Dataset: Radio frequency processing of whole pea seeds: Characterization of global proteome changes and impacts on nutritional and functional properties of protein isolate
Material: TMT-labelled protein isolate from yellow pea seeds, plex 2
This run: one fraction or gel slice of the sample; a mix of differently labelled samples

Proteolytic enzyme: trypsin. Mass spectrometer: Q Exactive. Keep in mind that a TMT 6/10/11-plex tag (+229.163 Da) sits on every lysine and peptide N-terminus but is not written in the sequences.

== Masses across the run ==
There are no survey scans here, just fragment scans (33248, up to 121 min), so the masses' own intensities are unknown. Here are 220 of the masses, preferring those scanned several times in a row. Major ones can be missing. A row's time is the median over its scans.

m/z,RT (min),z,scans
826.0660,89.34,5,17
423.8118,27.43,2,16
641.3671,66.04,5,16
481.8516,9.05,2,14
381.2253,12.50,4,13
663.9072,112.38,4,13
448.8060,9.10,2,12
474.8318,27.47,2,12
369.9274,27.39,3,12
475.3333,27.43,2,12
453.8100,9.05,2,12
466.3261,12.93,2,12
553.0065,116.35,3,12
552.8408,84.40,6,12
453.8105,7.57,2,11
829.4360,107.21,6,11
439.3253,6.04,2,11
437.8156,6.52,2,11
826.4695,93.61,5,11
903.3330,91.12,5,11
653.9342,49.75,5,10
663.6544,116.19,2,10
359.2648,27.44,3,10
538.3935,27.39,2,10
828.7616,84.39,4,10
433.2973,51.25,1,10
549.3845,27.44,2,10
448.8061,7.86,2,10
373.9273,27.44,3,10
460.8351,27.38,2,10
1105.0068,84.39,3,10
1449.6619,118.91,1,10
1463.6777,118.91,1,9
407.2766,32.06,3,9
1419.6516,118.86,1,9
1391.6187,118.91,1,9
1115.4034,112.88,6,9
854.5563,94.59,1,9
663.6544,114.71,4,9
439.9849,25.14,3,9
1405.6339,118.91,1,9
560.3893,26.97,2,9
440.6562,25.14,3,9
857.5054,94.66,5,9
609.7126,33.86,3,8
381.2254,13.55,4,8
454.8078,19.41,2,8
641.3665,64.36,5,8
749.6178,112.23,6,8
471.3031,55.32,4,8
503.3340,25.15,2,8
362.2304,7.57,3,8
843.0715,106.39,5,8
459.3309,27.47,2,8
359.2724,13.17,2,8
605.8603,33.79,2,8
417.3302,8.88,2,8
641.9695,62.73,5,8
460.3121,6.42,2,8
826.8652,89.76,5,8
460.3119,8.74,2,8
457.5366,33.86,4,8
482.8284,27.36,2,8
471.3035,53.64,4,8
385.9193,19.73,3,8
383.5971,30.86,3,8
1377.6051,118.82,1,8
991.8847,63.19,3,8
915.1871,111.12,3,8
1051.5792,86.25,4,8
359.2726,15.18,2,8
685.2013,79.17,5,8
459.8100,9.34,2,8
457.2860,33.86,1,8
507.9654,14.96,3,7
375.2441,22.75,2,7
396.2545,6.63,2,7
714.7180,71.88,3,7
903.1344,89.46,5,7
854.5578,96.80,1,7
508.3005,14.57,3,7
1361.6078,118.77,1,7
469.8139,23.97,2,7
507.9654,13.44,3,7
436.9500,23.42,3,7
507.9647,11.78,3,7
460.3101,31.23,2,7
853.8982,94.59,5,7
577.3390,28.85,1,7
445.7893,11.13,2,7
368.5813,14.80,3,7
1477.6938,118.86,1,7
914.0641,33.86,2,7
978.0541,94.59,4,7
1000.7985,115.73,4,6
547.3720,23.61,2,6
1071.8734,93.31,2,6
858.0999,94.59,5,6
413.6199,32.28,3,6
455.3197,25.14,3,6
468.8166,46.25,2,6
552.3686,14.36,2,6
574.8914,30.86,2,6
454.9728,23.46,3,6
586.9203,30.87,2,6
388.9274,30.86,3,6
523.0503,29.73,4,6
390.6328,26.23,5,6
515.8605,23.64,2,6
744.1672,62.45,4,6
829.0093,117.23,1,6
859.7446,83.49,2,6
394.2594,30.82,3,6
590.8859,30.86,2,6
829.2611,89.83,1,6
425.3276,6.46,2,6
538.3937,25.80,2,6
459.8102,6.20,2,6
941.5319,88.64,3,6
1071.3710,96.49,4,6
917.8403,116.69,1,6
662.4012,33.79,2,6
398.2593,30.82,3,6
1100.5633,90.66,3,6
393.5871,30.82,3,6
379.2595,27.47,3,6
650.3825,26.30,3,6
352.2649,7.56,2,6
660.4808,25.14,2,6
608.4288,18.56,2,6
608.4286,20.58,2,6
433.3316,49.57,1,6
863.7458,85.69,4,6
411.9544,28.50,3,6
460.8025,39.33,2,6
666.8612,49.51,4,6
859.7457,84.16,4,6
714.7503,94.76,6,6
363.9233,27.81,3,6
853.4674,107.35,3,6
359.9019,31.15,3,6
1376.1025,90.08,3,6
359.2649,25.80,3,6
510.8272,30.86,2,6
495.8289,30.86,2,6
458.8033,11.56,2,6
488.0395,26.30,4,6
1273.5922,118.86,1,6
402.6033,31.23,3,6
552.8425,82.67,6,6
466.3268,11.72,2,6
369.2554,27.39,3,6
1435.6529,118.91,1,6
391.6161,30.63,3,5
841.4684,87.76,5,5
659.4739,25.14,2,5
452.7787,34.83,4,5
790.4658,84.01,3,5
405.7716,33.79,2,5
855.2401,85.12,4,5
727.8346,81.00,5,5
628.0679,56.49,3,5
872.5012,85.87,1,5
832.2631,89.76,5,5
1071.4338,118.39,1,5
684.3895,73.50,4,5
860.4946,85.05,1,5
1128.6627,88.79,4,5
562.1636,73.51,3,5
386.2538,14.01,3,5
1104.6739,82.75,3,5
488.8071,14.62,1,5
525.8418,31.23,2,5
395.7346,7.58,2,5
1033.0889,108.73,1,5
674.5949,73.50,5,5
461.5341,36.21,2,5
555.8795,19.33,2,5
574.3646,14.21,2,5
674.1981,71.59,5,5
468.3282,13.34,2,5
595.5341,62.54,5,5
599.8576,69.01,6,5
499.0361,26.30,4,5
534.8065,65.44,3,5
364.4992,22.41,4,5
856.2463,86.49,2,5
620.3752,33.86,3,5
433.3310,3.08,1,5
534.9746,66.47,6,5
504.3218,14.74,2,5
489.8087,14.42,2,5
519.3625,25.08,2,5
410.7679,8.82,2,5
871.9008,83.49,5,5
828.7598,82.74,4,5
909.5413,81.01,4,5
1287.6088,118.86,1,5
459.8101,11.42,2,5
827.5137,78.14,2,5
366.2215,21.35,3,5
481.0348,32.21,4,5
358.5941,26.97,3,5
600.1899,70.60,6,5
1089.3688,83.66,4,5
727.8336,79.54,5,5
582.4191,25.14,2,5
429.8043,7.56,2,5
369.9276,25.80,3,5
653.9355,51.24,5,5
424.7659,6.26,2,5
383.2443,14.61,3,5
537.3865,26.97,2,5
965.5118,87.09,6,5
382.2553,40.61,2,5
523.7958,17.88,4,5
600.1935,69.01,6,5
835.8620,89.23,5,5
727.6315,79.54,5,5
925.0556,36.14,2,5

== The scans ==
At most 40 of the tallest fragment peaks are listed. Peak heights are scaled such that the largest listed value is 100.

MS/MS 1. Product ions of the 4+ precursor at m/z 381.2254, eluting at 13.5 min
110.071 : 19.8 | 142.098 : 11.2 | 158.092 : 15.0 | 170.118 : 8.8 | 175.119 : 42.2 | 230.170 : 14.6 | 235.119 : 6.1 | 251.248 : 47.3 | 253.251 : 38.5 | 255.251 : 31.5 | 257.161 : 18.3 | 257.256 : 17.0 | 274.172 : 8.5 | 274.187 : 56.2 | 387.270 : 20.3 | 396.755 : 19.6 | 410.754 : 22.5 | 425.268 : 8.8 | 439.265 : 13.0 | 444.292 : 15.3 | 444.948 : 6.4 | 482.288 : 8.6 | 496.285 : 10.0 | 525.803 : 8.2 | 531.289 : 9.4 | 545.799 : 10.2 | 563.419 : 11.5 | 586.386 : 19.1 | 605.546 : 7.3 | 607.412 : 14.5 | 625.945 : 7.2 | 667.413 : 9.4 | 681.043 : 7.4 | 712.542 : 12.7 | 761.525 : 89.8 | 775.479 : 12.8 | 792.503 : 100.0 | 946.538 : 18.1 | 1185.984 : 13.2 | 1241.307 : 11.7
Annotated peaks: y1+ (175.12), y2+ (274.19), y3+ (387.27), y4+ (444.29), b3+ (586.39), b5++ (410.75), b5+++ (274.17), b6++ (439.27), b7++ (496.29), y1-NH3+ (158.09), y2-NH3+ (257.16), b8-NH3++ (531.29), H immonium (110.07), cleaved tag (230.17)
Candidate sequences:
- VTRPHGNSGIVR, 99%
From: 60S ribosomal protein L35a-1 (KIW84_031135, A0A9D5AX33)

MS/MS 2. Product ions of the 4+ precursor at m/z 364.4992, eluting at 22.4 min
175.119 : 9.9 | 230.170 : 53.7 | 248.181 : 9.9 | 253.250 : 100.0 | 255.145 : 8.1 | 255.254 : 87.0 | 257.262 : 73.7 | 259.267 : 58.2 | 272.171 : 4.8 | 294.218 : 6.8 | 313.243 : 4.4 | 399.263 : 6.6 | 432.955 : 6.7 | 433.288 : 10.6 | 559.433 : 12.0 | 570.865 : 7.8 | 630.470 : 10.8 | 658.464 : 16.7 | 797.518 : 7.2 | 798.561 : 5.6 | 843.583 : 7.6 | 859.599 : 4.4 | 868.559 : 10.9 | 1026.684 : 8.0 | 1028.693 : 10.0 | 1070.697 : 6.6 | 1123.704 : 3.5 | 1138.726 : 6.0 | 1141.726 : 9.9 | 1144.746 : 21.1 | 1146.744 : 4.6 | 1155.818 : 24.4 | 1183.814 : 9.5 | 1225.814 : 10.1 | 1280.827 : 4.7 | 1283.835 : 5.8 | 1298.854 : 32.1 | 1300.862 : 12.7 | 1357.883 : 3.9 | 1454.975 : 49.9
Annotated peaks: y1+ (175.12), y2+ (272.17), y5+ (797.52), y5++ (399.26), y6+ (868.56), b1++ (294.22), b2+ (658.46), b5+ (1183.81), y2-NH3+ (255.15), a1+ (559.43), a2+ (630.47), a5+ (1155.82), p+ (1454.98), cleaved tag (230.17)
Candidate sequences:
- KAPAKPR, 90%
From: H15 domain-containing protein (KIW84_032098, A0A9D5AW65)

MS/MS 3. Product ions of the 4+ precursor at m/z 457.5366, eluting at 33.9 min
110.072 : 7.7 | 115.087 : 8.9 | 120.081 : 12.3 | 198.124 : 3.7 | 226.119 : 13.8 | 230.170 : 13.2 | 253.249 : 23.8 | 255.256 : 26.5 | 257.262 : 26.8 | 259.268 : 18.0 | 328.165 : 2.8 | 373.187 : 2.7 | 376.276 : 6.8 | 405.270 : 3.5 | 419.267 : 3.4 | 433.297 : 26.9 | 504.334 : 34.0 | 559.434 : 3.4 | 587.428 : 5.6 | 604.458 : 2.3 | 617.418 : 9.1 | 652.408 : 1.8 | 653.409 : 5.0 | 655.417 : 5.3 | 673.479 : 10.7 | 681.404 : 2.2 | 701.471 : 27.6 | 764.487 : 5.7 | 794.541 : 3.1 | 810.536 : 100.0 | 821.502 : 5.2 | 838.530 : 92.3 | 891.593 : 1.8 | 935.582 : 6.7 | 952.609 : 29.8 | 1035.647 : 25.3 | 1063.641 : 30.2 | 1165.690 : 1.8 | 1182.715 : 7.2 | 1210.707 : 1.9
Annotated peaks: y1+ (376.28), y2+ (433.30), y3+ (504.33), y4+ (617.42), y5+ (764.49), b1+ (587.43), b2+ (701.47), b3+ (838.53), b4+ (935.58), b5+ (1063.64), b6+ (1210.71), b3-NH3+ (821.50), a1+ (559.43), a2+ (673.48), a3+ (810.54), a5+ (1035.65), a6+ (1182.72), int PQ-CO (198.12), int PQ (226.12), int PQF (373.19), H immonium (110.07), F immonium (120.08), cleaved tag (230.17)
Candidate sequences:
- KNHPQFLAGK, 99%
From: Cupin type-1 domain-containing protein (KIW84_024656, A0A9D5BCZ9)

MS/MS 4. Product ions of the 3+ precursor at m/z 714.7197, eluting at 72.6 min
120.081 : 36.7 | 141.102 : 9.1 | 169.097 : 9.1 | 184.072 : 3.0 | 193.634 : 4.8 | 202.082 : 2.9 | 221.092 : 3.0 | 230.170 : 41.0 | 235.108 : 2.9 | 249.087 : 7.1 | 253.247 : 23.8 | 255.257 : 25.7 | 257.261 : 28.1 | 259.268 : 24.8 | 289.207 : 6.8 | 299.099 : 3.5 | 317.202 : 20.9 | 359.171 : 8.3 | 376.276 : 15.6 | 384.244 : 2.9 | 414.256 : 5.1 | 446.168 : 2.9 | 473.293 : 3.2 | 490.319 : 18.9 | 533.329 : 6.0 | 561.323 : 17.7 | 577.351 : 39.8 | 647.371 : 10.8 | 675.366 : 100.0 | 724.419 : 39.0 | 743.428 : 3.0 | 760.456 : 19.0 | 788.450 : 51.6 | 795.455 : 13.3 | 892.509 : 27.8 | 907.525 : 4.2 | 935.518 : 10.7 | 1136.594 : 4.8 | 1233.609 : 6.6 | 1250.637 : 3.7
Annotated peaks: y1+ (376.28), y2+ (490.32), y3+ (577.35), y4+ (724.42), y5+ (795.46), y6+ (892.51), b1+ (317.20), b2+ (414.26), b3+ (561.32), b4+ (675.37), b5+ (788.45), b6+ (935.52), b8+ (1136.59), b9+ (1250.64), y2-NH3+ (473.29), b9-NH3+ (1233.61), a1+ (289.21), a3+ (533.33), a4+ (647.37), a5+ (760.46), a6+ (907.53), int PA-CO (141.10), int PA (169.10), int SN-H2O (184.07), int SN (202.08), int FS (235.11), int PFN (359.17), F immonium (120.08), cleaved tag (230.17)
Candidate sequences:
- SPFNIFSNNPAFSNK, 99%
From: p54 protein (p54, O49927)

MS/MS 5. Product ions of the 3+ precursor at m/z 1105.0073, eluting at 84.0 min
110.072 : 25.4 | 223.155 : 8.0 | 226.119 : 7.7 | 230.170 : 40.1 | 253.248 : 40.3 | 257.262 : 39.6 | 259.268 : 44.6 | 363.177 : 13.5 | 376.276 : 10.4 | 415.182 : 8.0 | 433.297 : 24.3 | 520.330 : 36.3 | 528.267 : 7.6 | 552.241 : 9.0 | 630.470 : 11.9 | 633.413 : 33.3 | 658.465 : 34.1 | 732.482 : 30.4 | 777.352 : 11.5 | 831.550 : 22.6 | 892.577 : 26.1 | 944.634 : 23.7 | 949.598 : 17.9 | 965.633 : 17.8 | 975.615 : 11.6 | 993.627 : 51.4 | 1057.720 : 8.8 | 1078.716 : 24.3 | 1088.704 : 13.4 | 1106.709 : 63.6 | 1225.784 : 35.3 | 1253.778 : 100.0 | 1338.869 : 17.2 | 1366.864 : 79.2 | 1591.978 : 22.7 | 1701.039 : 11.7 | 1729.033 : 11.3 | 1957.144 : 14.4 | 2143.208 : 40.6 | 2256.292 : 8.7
Annotated peaks: y1+ (376.28), y2+ (433.30), y3+ (520.33), y4+ (633.41), y5+ (732.48), y6+ (831.55), y7+ (944.63), y8+ (1057.72), b2+ (658.47), b4+ (892.58), b5+ (993.63), b6+ (1106.71), b7+ (1253.78), b8+ (1366.86), b10+ (1591.98), b11+ (1729.03), b13+ (1957.14), b15+ (2143.21), b16+ (2256.29), b5-H2O+ (975.62), b6-H2O+ (1088.70), a2+ (630.47), a5+ (965.63), a6+ (1078.72), a7+ (1225.78), a8+ (1338.87), a11+ (1701.04), int PQ (226.12), int PQH (363.18), int IDAD (415.18), H immonium (110.07), cleaved tag (230.17)
Candidate sequences:
- AKPHTIFLPQHIDADLILVVLSGK, 99%
From: Convicilin (cvc, Q9M3X6)

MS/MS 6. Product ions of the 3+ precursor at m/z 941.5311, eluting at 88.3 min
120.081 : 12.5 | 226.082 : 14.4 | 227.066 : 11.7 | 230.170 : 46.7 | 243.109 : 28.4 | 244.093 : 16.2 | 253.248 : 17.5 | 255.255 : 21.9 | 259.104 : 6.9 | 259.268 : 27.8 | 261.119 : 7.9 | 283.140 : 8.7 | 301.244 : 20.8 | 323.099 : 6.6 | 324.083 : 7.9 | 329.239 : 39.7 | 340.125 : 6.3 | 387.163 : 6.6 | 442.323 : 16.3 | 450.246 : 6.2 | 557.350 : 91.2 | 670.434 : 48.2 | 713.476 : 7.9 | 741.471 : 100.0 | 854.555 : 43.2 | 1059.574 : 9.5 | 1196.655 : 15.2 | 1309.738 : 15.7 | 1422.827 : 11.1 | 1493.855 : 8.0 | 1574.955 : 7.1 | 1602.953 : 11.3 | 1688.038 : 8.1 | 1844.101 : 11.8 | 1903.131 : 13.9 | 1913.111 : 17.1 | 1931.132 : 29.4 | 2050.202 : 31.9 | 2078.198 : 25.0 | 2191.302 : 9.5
Annotated peaks: y2+ (261.12), b1+ (329.24), b2+ (442.32), b3+ (557.35), b4+ (670.43), b5+ (741.47), b6+ (854.56), b13+ (1602.95), b15+ (1844.10), b16+ (1931.13), b17+ (2078.20), y2-H2O+ (243.11), y2-NH3+ (244.09), b16-H2O+ (1913.11), a1+ (301.24), a5+ (713.48), a13+ (1574.96), a16+ (1903.13), a17+ (2050.20), int SGN (259.10), int PGQ (283.14), int SGNQ (387.16), F immonium (120.08), cleaved tag (230.17)
Candidate sequences:
- VLDLAIPVNRPGQIQSFLLSGNQN, 50%
- VLDLAIPVNRPGQLQSFLLSGNQN, 50%
These differ only by I and L, which have the same mass.
From: Vicilin (P13918)

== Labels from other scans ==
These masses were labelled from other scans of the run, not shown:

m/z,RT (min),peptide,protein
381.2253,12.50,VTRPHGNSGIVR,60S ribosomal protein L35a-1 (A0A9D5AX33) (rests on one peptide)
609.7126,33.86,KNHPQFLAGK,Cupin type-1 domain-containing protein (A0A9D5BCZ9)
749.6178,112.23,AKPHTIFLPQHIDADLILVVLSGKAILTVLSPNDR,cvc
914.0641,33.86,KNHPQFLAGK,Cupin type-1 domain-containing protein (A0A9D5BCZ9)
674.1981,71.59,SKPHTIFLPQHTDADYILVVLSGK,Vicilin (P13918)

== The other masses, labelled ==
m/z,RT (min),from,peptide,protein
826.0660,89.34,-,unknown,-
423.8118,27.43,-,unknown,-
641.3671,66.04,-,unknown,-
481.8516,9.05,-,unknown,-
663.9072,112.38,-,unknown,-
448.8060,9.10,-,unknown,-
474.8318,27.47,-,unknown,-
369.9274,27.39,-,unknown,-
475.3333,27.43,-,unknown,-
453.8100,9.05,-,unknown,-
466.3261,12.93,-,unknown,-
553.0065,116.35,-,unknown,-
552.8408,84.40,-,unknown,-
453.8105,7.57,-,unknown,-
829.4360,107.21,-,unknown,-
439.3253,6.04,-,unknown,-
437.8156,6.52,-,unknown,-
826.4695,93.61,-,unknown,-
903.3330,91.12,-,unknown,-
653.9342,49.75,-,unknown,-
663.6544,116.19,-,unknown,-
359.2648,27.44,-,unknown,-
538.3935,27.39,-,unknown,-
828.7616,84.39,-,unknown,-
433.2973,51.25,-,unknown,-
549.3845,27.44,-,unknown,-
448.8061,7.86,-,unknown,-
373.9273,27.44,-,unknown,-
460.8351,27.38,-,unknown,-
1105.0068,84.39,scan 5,AKPHTIFLPQHIDADLILVVLSGK,cvc
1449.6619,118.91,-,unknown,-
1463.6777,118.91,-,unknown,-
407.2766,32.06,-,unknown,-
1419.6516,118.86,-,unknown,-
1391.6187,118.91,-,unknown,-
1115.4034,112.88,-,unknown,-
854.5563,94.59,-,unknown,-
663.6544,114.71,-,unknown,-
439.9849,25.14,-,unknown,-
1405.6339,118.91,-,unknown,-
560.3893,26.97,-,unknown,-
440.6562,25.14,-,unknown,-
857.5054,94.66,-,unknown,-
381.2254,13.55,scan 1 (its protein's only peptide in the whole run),VTRPHGNSGIVR,60S ribosomal protein L35a-1 (A0A9D5AX33) (rests on one peptide)
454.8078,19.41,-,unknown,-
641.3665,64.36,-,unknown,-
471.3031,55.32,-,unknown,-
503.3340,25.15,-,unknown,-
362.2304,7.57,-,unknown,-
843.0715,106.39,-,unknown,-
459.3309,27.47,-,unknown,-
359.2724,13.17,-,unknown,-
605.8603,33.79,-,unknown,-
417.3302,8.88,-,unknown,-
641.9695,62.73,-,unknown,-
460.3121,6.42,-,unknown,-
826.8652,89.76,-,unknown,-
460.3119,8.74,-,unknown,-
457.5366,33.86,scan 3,KNHPQFLAGK,Cupin type-1 domain-containing protein (A0A9D5BCZ9)
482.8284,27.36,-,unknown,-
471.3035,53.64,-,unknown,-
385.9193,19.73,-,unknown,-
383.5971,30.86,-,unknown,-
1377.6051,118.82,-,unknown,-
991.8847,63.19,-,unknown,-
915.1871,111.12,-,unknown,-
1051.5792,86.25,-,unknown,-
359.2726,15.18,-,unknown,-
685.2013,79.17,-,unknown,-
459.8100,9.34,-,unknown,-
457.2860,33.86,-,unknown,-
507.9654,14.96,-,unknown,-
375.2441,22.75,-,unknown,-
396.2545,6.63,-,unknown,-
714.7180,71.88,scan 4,SPFNIFSNNPAFSNK,p54
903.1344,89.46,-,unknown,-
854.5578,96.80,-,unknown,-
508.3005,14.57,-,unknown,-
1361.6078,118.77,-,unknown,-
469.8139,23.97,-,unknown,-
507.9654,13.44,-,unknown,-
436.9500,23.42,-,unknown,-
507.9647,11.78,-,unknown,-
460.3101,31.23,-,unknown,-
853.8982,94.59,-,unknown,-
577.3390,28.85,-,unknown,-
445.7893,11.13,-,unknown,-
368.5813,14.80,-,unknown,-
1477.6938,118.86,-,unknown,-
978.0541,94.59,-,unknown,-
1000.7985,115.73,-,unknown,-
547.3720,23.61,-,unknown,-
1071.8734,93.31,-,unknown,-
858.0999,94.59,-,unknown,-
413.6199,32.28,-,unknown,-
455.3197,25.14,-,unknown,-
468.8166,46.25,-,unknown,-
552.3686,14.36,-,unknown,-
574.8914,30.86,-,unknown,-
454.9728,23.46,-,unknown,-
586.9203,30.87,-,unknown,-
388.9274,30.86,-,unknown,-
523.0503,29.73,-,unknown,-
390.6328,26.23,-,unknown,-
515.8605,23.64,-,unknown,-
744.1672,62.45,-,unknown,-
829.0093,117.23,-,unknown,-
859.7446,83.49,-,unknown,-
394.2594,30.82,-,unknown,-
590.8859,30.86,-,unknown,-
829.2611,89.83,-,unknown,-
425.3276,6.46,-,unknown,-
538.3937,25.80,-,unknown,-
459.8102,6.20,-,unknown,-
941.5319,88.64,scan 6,VLDLAIPVNRPGQIQSFLLSGNQN (I or L uncertain),Vicilin (P13918)
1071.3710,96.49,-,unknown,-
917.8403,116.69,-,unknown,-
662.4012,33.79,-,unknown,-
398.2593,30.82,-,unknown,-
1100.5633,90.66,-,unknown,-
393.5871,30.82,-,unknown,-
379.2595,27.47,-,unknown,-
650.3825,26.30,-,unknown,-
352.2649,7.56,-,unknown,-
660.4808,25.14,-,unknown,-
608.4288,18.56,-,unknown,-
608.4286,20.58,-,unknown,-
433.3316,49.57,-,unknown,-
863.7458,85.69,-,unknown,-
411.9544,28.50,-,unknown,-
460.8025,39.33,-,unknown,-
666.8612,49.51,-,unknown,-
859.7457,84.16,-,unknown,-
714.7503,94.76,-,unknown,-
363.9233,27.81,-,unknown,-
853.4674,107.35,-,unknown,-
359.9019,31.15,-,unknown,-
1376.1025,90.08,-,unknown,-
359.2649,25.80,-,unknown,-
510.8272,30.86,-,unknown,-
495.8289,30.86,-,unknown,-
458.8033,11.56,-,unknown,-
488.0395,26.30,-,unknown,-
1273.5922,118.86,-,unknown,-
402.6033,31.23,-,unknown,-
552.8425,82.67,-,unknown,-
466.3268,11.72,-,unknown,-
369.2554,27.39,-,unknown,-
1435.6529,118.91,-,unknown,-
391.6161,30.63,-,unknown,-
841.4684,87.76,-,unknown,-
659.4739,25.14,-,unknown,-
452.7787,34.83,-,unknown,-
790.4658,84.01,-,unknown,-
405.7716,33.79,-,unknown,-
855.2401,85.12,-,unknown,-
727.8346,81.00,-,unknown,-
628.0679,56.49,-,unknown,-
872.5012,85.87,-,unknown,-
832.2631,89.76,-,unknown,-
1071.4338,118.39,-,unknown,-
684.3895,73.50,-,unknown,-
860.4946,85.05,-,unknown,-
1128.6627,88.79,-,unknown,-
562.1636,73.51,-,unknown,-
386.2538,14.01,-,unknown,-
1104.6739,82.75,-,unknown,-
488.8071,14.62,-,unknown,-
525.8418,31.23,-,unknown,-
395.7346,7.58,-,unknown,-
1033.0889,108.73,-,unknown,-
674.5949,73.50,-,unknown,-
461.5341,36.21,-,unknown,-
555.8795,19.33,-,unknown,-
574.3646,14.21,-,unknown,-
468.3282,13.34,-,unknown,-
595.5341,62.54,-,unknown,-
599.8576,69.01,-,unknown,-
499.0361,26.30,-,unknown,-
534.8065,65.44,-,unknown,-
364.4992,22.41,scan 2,KAPAKPR,H15 domain-containing protein (A0A9D5AW65)
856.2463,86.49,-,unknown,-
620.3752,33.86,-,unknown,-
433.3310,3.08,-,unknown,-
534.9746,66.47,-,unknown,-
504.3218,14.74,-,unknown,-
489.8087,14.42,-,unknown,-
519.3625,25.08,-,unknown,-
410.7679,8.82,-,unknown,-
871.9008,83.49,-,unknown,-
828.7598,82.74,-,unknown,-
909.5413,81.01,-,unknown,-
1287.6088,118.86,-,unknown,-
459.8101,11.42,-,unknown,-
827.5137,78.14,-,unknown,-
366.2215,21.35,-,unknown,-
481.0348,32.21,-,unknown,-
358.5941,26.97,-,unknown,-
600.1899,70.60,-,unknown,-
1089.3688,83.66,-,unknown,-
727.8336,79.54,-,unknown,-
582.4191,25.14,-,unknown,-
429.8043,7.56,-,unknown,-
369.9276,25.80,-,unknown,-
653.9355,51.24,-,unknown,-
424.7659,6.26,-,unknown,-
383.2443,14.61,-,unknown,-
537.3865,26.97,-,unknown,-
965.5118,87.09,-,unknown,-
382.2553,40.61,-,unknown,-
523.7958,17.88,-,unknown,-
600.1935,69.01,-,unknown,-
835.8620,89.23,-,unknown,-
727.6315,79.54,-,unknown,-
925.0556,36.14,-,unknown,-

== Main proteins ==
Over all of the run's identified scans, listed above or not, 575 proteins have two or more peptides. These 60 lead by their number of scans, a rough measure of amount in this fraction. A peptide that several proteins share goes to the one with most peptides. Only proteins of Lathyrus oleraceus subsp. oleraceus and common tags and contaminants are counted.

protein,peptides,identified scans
"Vicilin 47k (vc-2, D3VNE2)",77,281
Vicilin (P13918),95,266
"Convicilin (cvc, Q9M3X6)",57,223
"Legumin A2 (LEGA2, P15838)",46,213
"Cupin type-1 domain-containing protein (KIW84_050650, A0A9D5AEW2)",50,198
"p54 protein (p54, O49927)",54,179
"Legumin J (LEGJ, P05692)",41,140
"Seed linoleate 9S-lipoxygenase-3 (LOX1.3, P09918)",35,85
"Cupin type-1 domain-containing protein (KIW84_063801, A0A9D4W9W0)",23,75
"Cupin type-1 domain-containing protein (KIW84_024656, A0A9D5BCZ9)",20,66
"Cupin type-1 domain-containing protein (KIW84_032049, A0A9D4XTC5)",29,62
Albumin-2 (P08688),23,46
"Cupin type-1 domain-containing protein (KIW84_056028, A0A9D4X1R0)",19,39
"Convicilin (CVCA, P13915)",14,36
"Oil body-associated protein 2A (KIW84_015179, A0A9D5BQ22)",8,32
"Seed linoleate 9S-lipoxygenase-2 (LOX1.2, P14856)",19,31
"Glyceraldehyde-3-phosphate dehydrogenase, cytosolic (GAPC1, P34922)",11,30
"NADPH-dependent aldehyde reductase 1 (KIW84_030484, A0A9D4XPH4)",11,30
"NADPH-dependent aldehyde reductase 1 (KIW84_040221, A0A9D4X4R2)",10,30
"5-methyltetrahydropteroyltriglutamate--homocysteine S-methyltransferase (KIW84_032937, A0A068LJH6)",15,29
Alcohol dehydrogenase 1 (P12886),16,26
"Late embryogenesis abundant protein ECP63-like domain-containing protein (KIW84_031478, A0A9D4XRX4)",8,23
"Pre-tRNA nuclear export protein (KIW84_061329, A0A9D4W256)",14,22
"SOUL heme-binding family protein (KIW84_076631, A0A9D4VYD1)",5,21
"phosphopyruvate hydratase (KIW84_031434, A0A9D4XT24)",6,20
Histone H2A.1 (P25470),10,19
"60S ribosomal protein L7a (KIW84_073987, A0A9D4VQZ9)",10,19
"thioredoxin-dependent peroxiredoxin (KIW84_072235, A0A9D4ZWX1)",9,18
Aldehyde dehydrogenase family 7 member A1 (P25795),7,17
Albumin-1 A (P62926),8,16
"Heat shock protein hsp70 (hsp70, Q40980)",8,16
"Protein disulfide-isomerase (KIW84_052612, A0A9D4WP68)",7,16
"Phosphoglycerate kinase (KIW84_010284, A0A9D5BBA5)",5,16
"RNA helicase (KIW84_013648, Q8H1A5)",10,15
"Ribonuclease (KIW84_051821, A0A9D4WM19)",10,14
"Cell division control protein 48 E (KIW84_061976, A0A9D5A326)",9,14
"Annexin (KIW84_056064, A0A9D4WX61)",8,14
"Cupin type-1 domain-containing protein (KIW84_076090, A0A9D4VX01)",6,14
"Protein DJ-1 D (KIW84_054138, A0A9D4WV12)",5,13
"Aminoaldehyde dehydrogenase 2, peroxisomal (AMADH2, Q93YB2)",4,13
Non-specific lipid-transfer protein 1 (A0A161AT60),7,12
"Alpha-dioxygenase PIOX (alphaDOX1, Q5GQ66)",7,12
"Probable UDP-arabinopyranose mutase 1 (UPTG, O04300)",6,12
"Histidine kinase/HSP90-like ATPase domain-containing protein (KIW84_054678, A0A9D5AIS4)",6,12
"Uncharacterized protein (KIW84_013360, A0A9D5BK51)",6,12
"Outer envelope pore protein 16-2, chloroplastic (KIW84_014402, A0A9D5GZ63)",4,12
"AAA+ ATPase domain-containing protein (KIW84_070795, A0A9D4VH48)",11,11
"Importin subunit beta-1 (KIW84_070679, A0A9D4ZUS0)",9,11
"Cupin type-1 domain-containing protein (KIW84_061704, A0A9D4W4Y0)",9,11
"Glucose-1-phosphate adenylyltransferase (agpl1, Q43819)",7,11
"Formate dehydrogenase, mitochondrial (KIW84_011478, A0A9D5BF11)",7,11
"argininosuccinate synthase (KIW84_042023, A0A9D4XBQ5)",6,11
"Elongation factor 1-gamma (KIW84_015908, A0A9D5BRZ7)",5,11
"Serpin domain-containing protein (KIW84_051541, A0A9D4WMC9)",5,11
"Malate dehydrogenase (KIW84_063357, A0A9D4W9U4)",5,11
"Enoyl reductase (ER) domain-containing protein (KIW84_012628, A0A9D5BI80)",5,11
"Probable aquaporin TIP-type (KIW84_061473, A0A9D4W353)",5,11
"Major facilitator superfamily (MFS) profile domain-containing protein (KIW84_012097, A0A9D5BGL9)",4,11
"40S ribosomal protein S15-4 (KIW84_061584, A0A9D4W5F4)",3,11
"CBM20 domain-containing protein (KIW84_066600, A0A9D4WIK2)",8,10